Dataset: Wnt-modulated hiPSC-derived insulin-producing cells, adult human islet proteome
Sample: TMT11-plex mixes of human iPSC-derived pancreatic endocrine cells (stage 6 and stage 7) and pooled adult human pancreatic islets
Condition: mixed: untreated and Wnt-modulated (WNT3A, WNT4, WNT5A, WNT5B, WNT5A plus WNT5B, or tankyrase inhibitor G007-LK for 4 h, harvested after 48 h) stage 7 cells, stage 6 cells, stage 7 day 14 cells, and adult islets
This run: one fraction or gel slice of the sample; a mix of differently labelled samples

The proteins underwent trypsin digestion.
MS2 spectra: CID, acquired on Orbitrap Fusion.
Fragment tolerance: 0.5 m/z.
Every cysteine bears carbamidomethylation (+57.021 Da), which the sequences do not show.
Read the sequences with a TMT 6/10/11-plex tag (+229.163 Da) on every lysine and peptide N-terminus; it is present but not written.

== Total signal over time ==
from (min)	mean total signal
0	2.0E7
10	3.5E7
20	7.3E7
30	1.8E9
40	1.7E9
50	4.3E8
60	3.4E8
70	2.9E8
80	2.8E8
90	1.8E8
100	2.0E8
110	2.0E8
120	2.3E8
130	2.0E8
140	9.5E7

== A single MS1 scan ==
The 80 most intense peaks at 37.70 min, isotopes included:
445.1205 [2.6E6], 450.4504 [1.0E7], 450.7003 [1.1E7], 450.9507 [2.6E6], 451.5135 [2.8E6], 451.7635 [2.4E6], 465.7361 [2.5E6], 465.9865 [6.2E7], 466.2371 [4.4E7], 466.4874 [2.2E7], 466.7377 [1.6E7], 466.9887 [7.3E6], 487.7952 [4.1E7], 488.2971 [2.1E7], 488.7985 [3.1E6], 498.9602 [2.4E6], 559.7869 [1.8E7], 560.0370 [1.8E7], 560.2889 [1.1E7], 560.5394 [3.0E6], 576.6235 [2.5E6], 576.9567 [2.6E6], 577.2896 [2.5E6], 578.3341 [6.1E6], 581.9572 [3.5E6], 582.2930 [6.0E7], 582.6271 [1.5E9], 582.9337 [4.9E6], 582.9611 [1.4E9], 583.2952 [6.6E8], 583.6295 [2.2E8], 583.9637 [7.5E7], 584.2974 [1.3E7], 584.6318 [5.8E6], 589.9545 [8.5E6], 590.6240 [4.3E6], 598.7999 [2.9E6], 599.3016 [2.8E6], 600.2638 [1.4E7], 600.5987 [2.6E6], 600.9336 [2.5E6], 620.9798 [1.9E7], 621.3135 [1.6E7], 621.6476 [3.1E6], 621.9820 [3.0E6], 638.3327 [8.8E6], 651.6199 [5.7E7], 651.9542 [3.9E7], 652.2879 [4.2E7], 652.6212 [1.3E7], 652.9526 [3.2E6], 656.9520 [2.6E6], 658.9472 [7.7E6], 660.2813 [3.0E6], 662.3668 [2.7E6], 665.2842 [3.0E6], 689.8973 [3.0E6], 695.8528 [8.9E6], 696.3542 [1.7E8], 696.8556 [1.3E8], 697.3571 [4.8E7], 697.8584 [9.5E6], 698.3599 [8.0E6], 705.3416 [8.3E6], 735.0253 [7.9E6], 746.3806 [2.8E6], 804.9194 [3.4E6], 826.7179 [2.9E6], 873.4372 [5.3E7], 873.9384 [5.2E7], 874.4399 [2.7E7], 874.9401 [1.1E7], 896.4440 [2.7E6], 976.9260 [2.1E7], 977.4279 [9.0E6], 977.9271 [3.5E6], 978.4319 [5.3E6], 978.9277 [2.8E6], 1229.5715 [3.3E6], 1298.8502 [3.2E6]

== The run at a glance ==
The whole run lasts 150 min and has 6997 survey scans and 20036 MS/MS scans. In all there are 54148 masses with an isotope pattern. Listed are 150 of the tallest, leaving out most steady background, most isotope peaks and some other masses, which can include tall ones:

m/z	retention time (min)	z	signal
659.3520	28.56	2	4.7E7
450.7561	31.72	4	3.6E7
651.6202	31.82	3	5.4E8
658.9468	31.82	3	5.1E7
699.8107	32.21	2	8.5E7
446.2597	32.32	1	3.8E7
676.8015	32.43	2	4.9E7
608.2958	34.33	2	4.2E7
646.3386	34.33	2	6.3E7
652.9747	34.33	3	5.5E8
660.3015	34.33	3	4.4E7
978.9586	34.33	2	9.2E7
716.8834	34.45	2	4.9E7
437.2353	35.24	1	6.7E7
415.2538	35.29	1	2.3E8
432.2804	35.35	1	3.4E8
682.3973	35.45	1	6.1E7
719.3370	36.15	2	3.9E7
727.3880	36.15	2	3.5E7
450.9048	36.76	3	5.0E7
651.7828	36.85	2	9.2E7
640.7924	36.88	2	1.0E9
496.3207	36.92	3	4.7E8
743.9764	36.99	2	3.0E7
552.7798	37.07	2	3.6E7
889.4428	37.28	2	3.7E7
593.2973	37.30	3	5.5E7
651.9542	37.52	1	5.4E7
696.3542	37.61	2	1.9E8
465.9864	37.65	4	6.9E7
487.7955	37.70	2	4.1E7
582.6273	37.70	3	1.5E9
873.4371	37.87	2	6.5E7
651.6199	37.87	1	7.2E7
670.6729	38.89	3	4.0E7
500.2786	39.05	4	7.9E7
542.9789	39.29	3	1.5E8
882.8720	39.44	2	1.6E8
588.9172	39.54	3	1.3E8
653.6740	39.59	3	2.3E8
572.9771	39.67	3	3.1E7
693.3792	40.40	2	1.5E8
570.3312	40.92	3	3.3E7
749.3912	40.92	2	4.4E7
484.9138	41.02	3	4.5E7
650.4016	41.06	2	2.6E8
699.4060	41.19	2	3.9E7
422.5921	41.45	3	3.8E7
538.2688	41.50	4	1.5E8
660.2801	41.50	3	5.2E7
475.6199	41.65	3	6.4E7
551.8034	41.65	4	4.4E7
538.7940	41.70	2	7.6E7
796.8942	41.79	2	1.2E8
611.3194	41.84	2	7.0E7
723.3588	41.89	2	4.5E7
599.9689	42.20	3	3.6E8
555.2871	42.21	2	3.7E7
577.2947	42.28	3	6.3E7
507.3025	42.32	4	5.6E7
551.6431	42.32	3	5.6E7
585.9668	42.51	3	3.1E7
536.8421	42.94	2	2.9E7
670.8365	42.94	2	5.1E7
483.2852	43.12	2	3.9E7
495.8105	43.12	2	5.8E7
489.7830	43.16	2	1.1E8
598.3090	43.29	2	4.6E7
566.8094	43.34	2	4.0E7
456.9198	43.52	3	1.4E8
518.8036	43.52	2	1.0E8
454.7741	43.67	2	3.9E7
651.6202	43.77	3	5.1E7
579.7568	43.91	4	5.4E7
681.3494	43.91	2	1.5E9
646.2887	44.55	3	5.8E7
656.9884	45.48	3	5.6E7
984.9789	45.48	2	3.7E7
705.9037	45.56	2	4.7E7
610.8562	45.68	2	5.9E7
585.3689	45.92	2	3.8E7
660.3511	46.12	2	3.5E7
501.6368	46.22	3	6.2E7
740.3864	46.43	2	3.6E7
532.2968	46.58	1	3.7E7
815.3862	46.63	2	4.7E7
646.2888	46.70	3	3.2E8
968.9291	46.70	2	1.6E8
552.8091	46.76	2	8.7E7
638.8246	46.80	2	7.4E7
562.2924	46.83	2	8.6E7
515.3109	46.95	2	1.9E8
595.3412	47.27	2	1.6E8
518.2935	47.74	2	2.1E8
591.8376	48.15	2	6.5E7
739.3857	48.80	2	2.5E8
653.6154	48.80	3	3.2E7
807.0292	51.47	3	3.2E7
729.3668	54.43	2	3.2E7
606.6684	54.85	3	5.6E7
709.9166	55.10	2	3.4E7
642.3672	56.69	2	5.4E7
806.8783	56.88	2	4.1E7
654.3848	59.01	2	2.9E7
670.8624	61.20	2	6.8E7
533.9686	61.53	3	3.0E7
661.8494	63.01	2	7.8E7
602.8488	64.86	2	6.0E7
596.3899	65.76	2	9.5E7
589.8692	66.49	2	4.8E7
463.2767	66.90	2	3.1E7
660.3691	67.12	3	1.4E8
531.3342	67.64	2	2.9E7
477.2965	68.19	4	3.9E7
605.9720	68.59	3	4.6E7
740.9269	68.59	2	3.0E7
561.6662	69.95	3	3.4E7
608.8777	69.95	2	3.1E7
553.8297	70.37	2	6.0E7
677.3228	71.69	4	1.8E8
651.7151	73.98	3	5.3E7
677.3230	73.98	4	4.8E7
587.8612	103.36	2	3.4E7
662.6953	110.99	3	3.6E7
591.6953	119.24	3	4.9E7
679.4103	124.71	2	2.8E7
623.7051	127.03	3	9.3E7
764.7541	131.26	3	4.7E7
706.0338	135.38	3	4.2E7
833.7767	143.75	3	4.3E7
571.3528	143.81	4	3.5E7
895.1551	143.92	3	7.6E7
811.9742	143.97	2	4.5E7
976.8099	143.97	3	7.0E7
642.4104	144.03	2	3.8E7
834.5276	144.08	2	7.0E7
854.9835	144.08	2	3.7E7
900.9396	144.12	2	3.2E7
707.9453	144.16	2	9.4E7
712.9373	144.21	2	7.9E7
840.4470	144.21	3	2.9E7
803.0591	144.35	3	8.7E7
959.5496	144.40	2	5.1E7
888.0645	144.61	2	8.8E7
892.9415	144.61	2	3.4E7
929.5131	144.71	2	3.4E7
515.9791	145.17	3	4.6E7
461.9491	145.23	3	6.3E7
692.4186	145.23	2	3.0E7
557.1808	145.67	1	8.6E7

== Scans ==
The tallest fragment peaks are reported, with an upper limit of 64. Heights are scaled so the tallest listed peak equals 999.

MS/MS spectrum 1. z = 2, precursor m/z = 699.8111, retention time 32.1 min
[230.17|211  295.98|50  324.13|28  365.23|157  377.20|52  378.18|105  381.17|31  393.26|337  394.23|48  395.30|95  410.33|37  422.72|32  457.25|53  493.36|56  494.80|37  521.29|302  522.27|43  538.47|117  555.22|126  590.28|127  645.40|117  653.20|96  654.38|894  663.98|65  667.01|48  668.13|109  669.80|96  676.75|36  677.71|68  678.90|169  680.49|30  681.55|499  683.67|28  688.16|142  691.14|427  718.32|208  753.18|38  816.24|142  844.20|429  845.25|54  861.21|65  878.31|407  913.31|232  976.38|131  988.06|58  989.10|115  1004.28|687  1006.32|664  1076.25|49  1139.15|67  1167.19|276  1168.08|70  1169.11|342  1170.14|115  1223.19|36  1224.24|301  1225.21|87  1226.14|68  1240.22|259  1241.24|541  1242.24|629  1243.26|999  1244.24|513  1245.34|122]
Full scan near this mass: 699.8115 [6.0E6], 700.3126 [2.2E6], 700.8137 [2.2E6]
Peptide: YQCYCYGR (99%)
Fragment matches:
395.30,y3
555.22,y4
718.32,y5
878.31,y6
1006.32,y7
393.26,b1
521.29,b2
681.55,b3
844.20,b4
1004.28,b5
1224.24,b7
377.20,y3-H2O
378.18,y3-NH3
861.21,y6-NH3
365.23,a1
493.36,a2
653.20,a3
976.38,a5
691.14,precursor-H2O++
394.23,b1 iso1
522.27,b2 iso1
845.25,b4 iso1
1225.21,b7 iso1

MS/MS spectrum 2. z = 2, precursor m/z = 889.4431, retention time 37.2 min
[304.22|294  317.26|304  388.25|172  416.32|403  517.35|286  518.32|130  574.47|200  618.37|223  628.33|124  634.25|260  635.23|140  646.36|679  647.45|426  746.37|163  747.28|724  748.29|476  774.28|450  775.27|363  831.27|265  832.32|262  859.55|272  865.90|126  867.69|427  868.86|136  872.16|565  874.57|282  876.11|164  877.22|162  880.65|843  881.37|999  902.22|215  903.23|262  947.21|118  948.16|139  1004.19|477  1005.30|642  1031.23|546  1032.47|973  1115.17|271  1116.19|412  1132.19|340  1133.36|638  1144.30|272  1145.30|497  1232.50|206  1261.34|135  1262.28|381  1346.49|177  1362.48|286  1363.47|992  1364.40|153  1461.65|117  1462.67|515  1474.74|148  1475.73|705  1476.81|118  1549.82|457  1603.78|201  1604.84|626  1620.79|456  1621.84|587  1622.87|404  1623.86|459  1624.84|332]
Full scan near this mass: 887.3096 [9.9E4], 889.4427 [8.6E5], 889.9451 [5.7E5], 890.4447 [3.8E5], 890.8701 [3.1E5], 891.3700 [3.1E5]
Peptide: SVTEQGAELSNEER (99%)
Fragment matches:
304.22,y2
634.25,y5
747.28,y6
876.11,y7
947.21,y8
1004.19,y9
1132.19,y10
1261.34,y11
1362.48,y12
1461.65,y13
317.26,b1
416.32,b2
517.35,b3
646.36,b4
774.28,b5
831.27,b6
902.22,b7
1031.23,b8
1144.30,b9
1474.74,b12
1603.78,b13
628.33,b4-H2O
388.25,a2
618.37,a4
746.37,a5
880.65,precursor-H2O++
518.32,b3 iso1
635.23,y5 iso1

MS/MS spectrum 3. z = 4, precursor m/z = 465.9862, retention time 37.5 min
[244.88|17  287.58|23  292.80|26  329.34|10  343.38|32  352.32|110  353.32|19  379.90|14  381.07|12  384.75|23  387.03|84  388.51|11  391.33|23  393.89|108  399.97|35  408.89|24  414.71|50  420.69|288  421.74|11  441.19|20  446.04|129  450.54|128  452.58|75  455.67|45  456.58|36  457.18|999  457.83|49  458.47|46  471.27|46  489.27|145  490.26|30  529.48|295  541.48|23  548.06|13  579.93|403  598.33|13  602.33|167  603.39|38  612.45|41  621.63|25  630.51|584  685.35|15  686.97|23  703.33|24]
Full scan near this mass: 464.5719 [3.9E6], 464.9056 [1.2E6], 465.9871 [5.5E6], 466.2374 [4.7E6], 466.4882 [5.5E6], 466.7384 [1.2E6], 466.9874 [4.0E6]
Peptide: TGTITTFEHAHNM(+15.99)R (99%)
Fragment matches:
455.67,y7++
529.48,y8++
579.93,y9++
387.03,y9+++
630.51,y10++
420.69,y10+++
686.97,y11++
489.27,b3
602.33,b4
703.33,b5
352.32,b5++
471.27,b3-H2O
490.26,b3 iso1
603.39,b4 iso1

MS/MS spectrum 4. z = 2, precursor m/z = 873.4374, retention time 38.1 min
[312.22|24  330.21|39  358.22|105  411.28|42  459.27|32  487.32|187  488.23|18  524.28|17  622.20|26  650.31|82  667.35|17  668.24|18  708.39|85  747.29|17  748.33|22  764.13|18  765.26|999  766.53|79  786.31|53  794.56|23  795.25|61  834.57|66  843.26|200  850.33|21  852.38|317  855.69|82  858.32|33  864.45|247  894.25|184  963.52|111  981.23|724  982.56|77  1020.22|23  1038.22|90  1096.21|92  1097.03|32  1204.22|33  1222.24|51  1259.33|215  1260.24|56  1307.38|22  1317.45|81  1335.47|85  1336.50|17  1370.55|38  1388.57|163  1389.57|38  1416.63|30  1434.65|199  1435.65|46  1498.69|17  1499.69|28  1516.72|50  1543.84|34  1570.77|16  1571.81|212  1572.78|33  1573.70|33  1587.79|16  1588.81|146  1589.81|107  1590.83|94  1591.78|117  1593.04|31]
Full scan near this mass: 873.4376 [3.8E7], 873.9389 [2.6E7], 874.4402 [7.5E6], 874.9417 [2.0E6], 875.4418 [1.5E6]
Peptide: QEYDESGPSIVHR (99%)
Fragment matches:
312.22,y2
411.28,y3
524.28,y4
708.39,y6
852.38,y8
1096.21,y10
1259.33,y11
1388.57,y12
358.22,b1
487.32,b2
650.31,b3
894.25,b5
1038.22,b7
1335.47,b10
1434.65,b11
1571.81,b12
786.31,b12++
1370.55,y12-H2O
1020.22,b7-H2O
1317.45,b10-H2O
1416.63,b11-H2O
330.21,a1
459.27,a2
622.20,a3
765.26,y7 or b4
963.52,b6-H2O or y9-H2O
981.23,y9 or b6
864.45,precursor-H2O++
488.23,b2 iso1
1097.03,y10 iso1
1260.24,y11 iso1
1336.50,b10 iso1
1389.57,y12 iso1
1435.65,b11 iso1
1572.78,b12 iso1

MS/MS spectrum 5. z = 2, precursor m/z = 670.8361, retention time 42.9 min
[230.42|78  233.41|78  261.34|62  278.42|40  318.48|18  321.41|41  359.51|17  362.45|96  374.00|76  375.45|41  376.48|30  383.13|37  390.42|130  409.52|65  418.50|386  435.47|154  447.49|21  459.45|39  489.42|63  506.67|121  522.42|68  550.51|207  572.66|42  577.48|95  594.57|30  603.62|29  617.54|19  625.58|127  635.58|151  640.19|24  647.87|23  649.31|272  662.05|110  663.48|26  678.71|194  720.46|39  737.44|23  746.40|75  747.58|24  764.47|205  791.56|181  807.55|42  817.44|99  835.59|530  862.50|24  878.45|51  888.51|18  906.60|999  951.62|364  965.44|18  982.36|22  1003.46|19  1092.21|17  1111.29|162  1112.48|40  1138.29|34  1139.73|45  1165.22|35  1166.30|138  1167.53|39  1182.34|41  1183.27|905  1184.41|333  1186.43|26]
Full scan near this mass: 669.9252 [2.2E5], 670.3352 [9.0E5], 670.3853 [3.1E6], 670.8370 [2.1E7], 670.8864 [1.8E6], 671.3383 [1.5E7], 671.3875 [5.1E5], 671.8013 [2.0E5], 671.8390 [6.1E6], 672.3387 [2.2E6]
Peptide: CCITAAPYR (99%)
Fragment matches:
435.47,y3
506.67,y4
577.48,y5
678.71,y6
791.56,y7
951.62,y8
390.42,b1
550.51,b2
663.48,b3
764.47,b4
835.59,b5
906.60,b6
321.41,y2-NH3
489.42,y4-NH3
746.40,b4-H2O
817.44,b5-H2O
888.51,b6-H2O
362.45,a1
522.42,a2
635.58,a3
807.55,a5
662.05,precursor-H2O++
747.58,b4-H2O iso1

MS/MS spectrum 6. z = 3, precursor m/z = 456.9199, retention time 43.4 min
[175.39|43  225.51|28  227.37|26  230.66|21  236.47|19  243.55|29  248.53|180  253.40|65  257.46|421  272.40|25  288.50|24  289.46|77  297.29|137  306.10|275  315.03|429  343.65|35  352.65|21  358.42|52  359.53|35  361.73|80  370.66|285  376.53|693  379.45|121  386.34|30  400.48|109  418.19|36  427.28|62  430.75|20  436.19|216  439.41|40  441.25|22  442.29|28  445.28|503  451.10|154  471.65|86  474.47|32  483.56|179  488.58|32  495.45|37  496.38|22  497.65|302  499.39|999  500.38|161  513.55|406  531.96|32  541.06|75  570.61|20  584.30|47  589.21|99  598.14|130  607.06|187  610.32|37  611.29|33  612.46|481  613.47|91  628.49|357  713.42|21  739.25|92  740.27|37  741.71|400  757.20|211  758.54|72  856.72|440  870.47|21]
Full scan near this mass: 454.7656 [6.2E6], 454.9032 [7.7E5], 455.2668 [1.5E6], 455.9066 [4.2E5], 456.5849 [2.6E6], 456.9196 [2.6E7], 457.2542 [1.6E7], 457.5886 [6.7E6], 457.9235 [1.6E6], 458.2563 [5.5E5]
Peptide: LGVIEDHSNR (99%)
Fragment matches:
175.39,y1
289.46,y2
376.53,y3
513.55,y4
257.46,y4++
628.49,y5
315.03,y5++
379.45,y6++
870.47,y7
436.19,y7++
400.48,b2
499.39,b3
612.46,b4
741.71,b5
856.72,b6
497.65,b7++
541.06,b8++
598.14,b9++
358.42,y3-H2O
495.45,y4-H2O
306.10,y5-H2O++
589.21,b9-H2O++
471.65,a3
451.10,precursor-H2O+++
500.38,b3 iso1
613.47,b4 iso1

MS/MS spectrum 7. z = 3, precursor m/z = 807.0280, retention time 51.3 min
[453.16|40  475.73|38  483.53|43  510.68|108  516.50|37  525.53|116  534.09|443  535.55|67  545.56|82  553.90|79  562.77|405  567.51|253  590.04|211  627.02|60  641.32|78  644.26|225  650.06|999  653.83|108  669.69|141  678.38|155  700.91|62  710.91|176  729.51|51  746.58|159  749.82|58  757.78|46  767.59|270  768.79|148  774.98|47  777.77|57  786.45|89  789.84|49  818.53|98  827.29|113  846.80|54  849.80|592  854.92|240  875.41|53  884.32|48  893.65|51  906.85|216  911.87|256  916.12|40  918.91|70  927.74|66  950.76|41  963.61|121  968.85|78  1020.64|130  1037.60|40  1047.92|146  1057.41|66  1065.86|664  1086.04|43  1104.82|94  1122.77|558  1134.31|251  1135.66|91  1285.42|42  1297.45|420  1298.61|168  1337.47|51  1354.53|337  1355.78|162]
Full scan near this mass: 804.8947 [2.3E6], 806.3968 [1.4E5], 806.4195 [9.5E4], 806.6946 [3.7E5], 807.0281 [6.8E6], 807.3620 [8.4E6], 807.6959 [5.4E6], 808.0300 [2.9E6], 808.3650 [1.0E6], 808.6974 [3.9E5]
Peptide: NMGGPYGGGNYGPGGSGGSGGYGGR (99%)
Fragment matches:
767.59,y9
911.87,y11
968.85,y12
1065.86,y13
1122.77,y14
757.78,y18++
916.12,y21++
849.80,b6
906.85,b7
963.61,b8
1020.64,b9
827.29,b16++
884.32,b18++
927.74,b19++
893.65,y11-H2O
846.80,b17-H2O++

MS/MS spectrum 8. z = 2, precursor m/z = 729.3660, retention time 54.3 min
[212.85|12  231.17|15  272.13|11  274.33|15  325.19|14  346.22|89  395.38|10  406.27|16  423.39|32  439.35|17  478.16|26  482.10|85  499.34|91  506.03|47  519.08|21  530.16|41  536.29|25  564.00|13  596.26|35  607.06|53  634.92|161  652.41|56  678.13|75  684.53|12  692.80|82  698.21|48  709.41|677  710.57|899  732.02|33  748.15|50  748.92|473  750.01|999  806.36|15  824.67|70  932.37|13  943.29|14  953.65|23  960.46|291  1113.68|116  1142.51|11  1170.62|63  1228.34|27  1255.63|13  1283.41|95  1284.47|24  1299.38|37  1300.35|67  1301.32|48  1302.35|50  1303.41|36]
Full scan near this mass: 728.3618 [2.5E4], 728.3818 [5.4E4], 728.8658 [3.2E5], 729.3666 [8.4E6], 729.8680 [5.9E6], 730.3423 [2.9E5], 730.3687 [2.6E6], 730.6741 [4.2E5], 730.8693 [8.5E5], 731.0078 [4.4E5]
Peptide: DCEDPNPLIR (99%)
Fragment matches:
709.41,y6
824.67,y7
953.65,y8
1113.68,y9
960.46,b6
1170.62,b8
1283.41,b9
1284.47,b9 iso1

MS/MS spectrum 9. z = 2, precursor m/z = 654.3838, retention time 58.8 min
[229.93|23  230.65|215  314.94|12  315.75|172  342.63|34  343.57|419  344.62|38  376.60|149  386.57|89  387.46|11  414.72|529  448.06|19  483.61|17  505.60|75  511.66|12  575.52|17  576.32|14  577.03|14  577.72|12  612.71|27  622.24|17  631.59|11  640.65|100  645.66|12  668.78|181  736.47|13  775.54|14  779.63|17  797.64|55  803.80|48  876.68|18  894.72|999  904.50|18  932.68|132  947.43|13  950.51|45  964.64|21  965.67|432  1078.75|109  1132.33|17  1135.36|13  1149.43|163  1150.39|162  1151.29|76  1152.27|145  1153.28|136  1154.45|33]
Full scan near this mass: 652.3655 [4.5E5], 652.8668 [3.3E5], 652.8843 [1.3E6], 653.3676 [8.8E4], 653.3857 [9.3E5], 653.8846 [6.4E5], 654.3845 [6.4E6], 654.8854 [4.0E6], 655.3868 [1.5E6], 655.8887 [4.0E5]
Peptide: LAPEYEK (99%)
Fragment matches:
376.60,y1
505.60,y2
668.78,y3
797.64,y4
894.72,y5
965.67,y6
343.57,b1
414.72,b2
640.65,b4
803.80,b5
932.68,b6
315.75,a1
386.57,a2
612.71,a4

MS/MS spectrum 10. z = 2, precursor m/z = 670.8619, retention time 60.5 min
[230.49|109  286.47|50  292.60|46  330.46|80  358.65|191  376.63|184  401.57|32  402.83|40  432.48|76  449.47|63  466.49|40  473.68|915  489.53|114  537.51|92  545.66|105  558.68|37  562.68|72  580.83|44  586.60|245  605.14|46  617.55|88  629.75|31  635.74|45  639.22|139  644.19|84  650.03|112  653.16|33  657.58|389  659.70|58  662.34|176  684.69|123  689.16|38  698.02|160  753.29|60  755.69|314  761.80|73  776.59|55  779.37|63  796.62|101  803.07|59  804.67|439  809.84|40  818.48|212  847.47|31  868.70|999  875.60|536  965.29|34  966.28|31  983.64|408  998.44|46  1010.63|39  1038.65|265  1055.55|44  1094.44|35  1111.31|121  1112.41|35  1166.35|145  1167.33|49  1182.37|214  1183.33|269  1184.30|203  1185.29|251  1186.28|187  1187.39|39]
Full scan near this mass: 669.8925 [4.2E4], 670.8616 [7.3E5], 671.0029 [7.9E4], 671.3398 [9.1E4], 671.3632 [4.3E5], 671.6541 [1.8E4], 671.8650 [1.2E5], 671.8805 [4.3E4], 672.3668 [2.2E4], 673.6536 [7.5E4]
Peptide: QDIAFAYQR (99%)
Fragment matches:
466.49,y3
537.51,y4
684.69,y5
755.69,y6
868.70,y7
983.64,y8
358.65,b1
473.68,b2
586.60,b3
657.58,b4
804.67,b5
875.60,b6
1038.65,b7
286.47,y2-NH3
449.47,y3-NH3
330.46,a1
558.68,a3
776.59,a5
662.34,precursor-H2O++

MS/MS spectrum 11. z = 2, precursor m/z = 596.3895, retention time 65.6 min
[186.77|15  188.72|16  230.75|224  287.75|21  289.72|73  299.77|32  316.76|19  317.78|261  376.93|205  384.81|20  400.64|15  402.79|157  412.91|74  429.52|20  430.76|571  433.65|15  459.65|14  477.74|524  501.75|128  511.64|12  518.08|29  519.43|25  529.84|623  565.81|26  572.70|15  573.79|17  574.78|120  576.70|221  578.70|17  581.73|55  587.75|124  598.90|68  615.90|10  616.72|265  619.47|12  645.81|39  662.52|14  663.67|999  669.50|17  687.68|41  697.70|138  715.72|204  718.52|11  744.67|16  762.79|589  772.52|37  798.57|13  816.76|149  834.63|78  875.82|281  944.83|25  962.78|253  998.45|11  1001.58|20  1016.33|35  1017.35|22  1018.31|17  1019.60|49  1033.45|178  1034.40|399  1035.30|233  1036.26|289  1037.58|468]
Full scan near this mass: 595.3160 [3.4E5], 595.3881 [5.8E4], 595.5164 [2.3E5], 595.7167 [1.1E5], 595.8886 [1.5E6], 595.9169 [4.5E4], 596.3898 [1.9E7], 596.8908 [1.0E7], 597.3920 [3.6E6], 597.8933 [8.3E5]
Peptide: SLVSVTK (99%)
Fragment matches:
477.74,y2
576.70,y3
663.67,y4
762.79,y5
875.82,y6
430.76,b2
616.72,b4
715.72,b5
816.76,b6
645.81,y4-H2O
429.52,y6-H2O++
697.70,b5-H2O
501.75,a3
687.68,a5
587.75,precursor-H2O++

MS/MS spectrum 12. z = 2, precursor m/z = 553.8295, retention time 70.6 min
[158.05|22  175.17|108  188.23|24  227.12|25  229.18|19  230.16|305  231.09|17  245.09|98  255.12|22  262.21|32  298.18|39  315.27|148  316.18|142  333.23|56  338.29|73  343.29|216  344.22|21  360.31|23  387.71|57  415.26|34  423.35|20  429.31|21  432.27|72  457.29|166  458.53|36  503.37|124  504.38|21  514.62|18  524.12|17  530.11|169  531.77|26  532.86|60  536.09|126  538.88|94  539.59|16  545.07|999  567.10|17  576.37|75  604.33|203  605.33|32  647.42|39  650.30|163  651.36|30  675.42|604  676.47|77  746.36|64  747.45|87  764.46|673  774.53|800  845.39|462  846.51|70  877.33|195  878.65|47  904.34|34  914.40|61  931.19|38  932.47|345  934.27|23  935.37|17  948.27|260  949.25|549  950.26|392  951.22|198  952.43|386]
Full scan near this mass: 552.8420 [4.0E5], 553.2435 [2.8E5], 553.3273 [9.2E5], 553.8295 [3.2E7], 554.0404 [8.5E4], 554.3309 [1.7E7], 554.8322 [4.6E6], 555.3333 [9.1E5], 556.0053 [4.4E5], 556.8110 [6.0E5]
Peptide: LNFAVASR (99%)
Fragment matches:
175.17,y1
262.21,y2
333.23,y3
432.27,y4
503.37,y5
650.30,y6
764.46,y7
343.29,b1
457.29,b2
604.33,b3
675.42,b4
774.53,b5
845.39,b6
932.47,b7
158.05,y1-NH3
245.09,y2-NH3
415.26,y4-NH3
746.36,y7-H2O
747.45,y7-NH3
315.27,a1
429.31,a2
576.37,a3
647.42,a4
545.07,precursor-H2O++
504.38,y5 iso1
605.33,b3 iso1
651.36,y6 iso1
676.47,b4 iso1
846.51,b6 iso1

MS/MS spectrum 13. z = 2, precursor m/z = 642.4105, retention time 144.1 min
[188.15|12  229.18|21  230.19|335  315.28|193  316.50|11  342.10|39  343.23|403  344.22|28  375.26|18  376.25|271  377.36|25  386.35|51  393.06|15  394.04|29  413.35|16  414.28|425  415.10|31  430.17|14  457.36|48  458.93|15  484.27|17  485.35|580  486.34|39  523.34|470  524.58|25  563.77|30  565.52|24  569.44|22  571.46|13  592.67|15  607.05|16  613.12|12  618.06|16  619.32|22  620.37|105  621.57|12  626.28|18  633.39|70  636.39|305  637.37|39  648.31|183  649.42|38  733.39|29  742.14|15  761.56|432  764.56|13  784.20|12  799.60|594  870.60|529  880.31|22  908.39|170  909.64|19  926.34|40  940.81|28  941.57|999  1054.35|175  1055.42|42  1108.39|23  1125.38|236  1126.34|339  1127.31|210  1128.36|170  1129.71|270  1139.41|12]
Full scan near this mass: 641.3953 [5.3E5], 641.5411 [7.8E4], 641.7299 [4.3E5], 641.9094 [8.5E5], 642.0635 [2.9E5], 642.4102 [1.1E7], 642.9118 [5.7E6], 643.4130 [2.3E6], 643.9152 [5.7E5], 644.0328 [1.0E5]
Peptide: IAAYLFK (99%)
Fragment matches:
376.25,y1
523.34,y2
636.39,y3
799.60,y4
870.60,y5
941.57,y6
343.23,b1
414.28,b2
485.35,b3
648.31,b4
761.56,b5
908.39,b6
619.32,y3-NH3
315.28,a1
386.35,a2
457.36,a3
620.37,a4
733.39,a5
633.39,precursor-H2O++
377.36,y1 iso1
415.10,b2 iso1
486.34,b3 iso1
637.37,y3 iso1
649.42,b4 iso1

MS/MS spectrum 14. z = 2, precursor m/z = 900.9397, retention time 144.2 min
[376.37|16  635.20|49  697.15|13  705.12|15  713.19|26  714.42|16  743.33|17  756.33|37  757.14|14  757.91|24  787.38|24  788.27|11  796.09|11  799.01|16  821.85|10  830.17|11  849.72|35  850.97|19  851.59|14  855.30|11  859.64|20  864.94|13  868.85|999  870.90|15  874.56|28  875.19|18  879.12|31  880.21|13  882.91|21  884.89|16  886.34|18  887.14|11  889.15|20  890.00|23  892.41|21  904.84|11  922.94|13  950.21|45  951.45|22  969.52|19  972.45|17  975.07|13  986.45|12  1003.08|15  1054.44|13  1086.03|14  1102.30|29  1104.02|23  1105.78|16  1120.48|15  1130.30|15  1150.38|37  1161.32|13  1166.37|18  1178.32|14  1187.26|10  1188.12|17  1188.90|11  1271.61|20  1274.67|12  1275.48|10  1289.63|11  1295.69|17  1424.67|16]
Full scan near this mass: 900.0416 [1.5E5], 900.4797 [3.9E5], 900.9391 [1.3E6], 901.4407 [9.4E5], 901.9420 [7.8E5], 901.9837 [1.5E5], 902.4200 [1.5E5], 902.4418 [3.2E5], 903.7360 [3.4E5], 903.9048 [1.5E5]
Peptide: M(+15.99)FVLDEADEMLSR (90%)
Fragment matches:
635.20,y5
950.21,y8

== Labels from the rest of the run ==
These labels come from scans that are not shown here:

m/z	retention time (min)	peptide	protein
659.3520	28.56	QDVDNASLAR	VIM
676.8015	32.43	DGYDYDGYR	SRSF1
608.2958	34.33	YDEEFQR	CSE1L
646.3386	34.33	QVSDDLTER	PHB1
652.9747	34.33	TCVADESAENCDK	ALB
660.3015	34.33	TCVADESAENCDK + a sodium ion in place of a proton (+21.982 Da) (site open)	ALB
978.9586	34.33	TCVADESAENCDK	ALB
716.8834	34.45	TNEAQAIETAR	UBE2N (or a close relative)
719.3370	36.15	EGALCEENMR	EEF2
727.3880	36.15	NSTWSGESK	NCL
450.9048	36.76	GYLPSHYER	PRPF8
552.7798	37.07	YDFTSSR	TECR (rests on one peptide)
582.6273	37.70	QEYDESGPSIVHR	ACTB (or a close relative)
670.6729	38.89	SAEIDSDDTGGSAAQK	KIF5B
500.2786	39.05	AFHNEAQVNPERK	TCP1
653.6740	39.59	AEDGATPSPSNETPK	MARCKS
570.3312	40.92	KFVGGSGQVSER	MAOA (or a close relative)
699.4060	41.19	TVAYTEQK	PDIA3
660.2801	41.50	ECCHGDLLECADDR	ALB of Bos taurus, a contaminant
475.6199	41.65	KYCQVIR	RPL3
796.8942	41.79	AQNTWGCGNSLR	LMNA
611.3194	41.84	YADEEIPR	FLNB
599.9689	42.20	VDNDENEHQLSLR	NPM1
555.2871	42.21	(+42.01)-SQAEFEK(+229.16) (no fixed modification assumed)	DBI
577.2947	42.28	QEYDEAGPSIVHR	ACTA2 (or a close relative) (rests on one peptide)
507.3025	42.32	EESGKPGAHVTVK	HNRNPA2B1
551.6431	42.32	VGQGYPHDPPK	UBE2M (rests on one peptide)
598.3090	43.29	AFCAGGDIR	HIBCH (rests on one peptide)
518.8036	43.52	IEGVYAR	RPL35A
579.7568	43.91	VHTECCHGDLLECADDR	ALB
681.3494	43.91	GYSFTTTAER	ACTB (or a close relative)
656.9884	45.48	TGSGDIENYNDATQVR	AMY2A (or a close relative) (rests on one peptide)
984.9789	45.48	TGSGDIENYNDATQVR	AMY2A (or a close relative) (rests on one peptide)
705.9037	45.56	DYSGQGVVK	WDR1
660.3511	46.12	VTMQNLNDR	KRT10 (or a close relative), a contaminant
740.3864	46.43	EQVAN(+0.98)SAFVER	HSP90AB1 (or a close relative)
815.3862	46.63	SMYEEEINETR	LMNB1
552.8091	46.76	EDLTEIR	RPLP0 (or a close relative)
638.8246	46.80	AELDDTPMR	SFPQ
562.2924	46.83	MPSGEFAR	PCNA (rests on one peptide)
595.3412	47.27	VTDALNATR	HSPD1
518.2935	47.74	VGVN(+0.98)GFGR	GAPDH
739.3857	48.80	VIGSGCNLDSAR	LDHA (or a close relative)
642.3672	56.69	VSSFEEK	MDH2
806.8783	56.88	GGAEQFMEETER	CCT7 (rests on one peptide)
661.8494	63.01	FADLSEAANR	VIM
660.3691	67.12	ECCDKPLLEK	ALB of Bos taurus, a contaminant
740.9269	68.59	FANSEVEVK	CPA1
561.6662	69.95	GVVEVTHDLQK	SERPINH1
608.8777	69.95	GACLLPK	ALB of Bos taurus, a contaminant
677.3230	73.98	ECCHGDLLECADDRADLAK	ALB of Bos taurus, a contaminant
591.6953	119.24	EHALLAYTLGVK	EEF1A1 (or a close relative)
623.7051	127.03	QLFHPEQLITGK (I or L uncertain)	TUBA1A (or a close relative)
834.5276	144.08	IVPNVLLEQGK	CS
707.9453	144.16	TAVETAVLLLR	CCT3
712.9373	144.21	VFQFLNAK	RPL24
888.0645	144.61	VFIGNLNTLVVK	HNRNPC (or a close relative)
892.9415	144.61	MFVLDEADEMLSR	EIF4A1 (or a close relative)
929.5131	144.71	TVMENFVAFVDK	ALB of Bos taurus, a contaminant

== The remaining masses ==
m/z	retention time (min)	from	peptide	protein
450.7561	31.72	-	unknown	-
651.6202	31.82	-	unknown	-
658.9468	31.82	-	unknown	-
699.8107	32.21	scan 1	YQCYCYGR	FN1
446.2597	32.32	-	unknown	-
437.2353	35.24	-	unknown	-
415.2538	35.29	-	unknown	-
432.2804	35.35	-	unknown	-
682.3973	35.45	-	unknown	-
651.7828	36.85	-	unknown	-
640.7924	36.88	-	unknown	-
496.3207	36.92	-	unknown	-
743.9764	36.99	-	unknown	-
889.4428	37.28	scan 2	SVTEQGAELSNEER	YWHAZ
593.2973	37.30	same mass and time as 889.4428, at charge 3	SVTEQGAELSNEER	YWHAZ
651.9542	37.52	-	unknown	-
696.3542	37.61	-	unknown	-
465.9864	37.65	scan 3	TGTITTFEHAHNM(+15.99)R	EEF2
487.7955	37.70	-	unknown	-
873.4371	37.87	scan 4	QEYDESGPSIVHR	ACTB (or a close relative)
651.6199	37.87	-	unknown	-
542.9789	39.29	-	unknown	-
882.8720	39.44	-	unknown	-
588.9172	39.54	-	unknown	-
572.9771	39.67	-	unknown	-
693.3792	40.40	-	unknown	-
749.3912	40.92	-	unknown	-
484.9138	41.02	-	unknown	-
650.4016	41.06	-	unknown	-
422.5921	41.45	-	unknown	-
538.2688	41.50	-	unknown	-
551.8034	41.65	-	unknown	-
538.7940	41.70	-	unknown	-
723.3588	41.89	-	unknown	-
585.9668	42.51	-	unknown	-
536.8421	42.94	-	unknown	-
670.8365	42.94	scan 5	CCITAAPYR	KRT83 (or a close relative), a contaminant
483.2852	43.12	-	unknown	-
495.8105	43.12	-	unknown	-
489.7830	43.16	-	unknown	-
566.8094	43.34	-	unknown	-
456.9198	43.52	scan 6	LGVIEDHSNR	HSP90B1 (or a close relative)
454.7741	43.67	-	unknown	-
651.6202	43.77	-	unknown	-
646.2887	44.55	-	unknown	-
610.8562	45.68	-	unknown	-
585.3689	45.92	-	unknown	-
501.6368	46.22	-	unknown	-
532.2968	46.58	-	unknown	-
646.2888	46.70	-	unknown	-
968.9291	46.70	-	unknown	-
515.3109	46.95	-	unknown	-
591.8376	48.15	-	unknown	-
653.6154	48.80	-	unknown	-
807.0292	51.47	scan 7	NMGGPYGGGNYGPGGSGGSGGYGGR	HNRNPA2B1
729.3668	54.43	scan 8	DCEDPNPLIR	AP2B1 (or a close relative)
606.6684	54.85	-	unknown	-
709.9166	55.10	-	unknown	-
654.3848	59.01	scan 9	LAPEYEK	PDIA4
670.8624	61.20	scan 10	QDIAFAYQR	ANXA2
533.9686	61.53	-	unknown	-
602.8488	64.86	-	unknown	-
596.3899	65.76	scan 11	SLVSVTK	HSP90AB1 (or a close relative)
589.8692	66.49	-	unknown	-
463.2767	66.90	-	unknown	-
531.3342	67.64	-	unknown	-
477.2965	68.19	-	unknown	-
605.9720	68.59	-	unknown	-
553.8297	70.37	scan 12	LNFAVASR	PDIA3
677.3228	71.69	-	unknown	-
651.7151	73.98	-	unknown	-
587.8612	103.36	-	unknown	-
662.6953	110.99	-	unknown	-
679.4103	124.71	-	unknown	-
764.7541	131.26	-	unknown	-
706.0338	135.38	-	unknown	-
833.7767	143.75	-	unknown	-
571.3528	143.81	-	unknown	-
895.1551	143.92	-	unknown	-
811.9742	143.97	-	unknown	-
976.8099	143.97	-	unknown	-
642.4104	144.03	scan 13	IAAYLFK	CLTC
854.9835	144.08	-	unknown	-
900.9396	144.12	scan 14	M(+15.99)FVLDEADEMLSR	EIF4A1 (or a close relative)
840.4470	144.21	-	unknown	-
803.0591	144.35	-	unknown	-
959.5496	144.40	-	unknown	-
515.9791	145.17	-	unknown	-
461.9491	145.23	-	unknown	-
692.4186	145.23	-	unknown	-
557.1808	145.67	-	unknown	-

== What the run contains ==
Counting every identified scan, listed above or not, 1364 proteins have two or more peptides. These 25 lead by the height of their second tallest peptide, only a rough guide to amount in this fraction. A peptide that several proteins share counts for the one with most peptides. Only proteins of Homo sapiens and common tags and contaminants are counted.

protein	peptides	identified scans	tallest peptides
Actin, cytoplasmic 1 (ACTB, P60709)	16	55	1.5E9 1.5E9 3.8E7
Albumin (ALB, P02769, Bos taurus), a common contaminant	36	104	1.9E8 1.5E8 1.4E8
Endoplasmin (HSP90B1, P14625)	8	9	4.2E8 1.4E8 1.1E7
Glyceraldehyde-3-phosphate dehydrogenase (GAPDH, P04406)	9	27	2.1E8 1.3E8 4.0E6
Heat shock protein HSP 90-beta (HSP90AB1, P08238)	17	23	9.5E7 6.2E7 3.6E7
Albumin (ALB, P02768)	14	28	9.2E7 5.4E7 1.5E7
Vimentin (VIM, P08670)	16	26	7.8E7 4.7E7 2.2E7
Prohibitin 1 (PHB1, P35232)	6	6	6.3E7 4.2E7 1.0E7
Elongation factor 2 (EEF2, P13639)	8	25	6.9E7 3.9E7 1.4E7
Protein disulfide-isomerase A3 (PDIA3, P30101)	6	7	6.0E7 3.9E7 2.2E6
Nucleolin (NCL, P19338)	4	6	4.4E7 3.5E7 1.5E6
Heterogeneous nuclear ribonucleoproteins A2/B1 (HNRNPA2B1, P22626)	6	21	5.6E7 3.2E7 8.5E6
14-3-3 protein zeta/delta (YWHAZ, P63104)	5	7	3.7E7 2.5E7 6.3E6
Cytoplasmic dynein 1 heavy chain 1 (DYNC1H1, Q14204)	23	32	2.2E7 1.9E7 1.3E7
Keratin, type I cytoskeletal 19 (KRT19, P08727)	15	24	2.1E7 1.8E7 9.4E6
Keratin, type II cytoskeletal 8 (KRT8, P05787)	10	17	2.0E7 1.8E7 1.4E7
Splicing factor, proline- and glutamine-rich (SFPQ, P23246)	4	13	7.4E7 1.7E7 2.0E6
Keratin, type I cytoskeletal 10 (KRT10, P13645), a common contaminant	4	6	3.5E7 1.7E7 3.9E5
Stress-induced-phosphoprotein 1 (STIP1, P31948)	4	5	2.1E7 1.7E7 5.3E5
Talin-1 (TLN1, Q9Y490)	9	9	2.1E7 1.6E7 6.4E6
Neurofilament light polypeptide (NEFL, P07196)	4	4	1.1E8 1.6E7 5.1E6
Histone H1.10 (H1-10, Q92522)	2	2	1.6E7 1.5E7
Myosin-10 (MYH10, P35580)	13	16	2.3E7 1.4E7 1.2E7
L-lactate dehydrogenase B chain (LDHB, P07195)	3	3	3.1E7 1.4E7 6.2E6
Ribosome-binding protein 1 (RRBP1, Q9P2E9)	9	12	2.3E7 1.3E7 6.5E6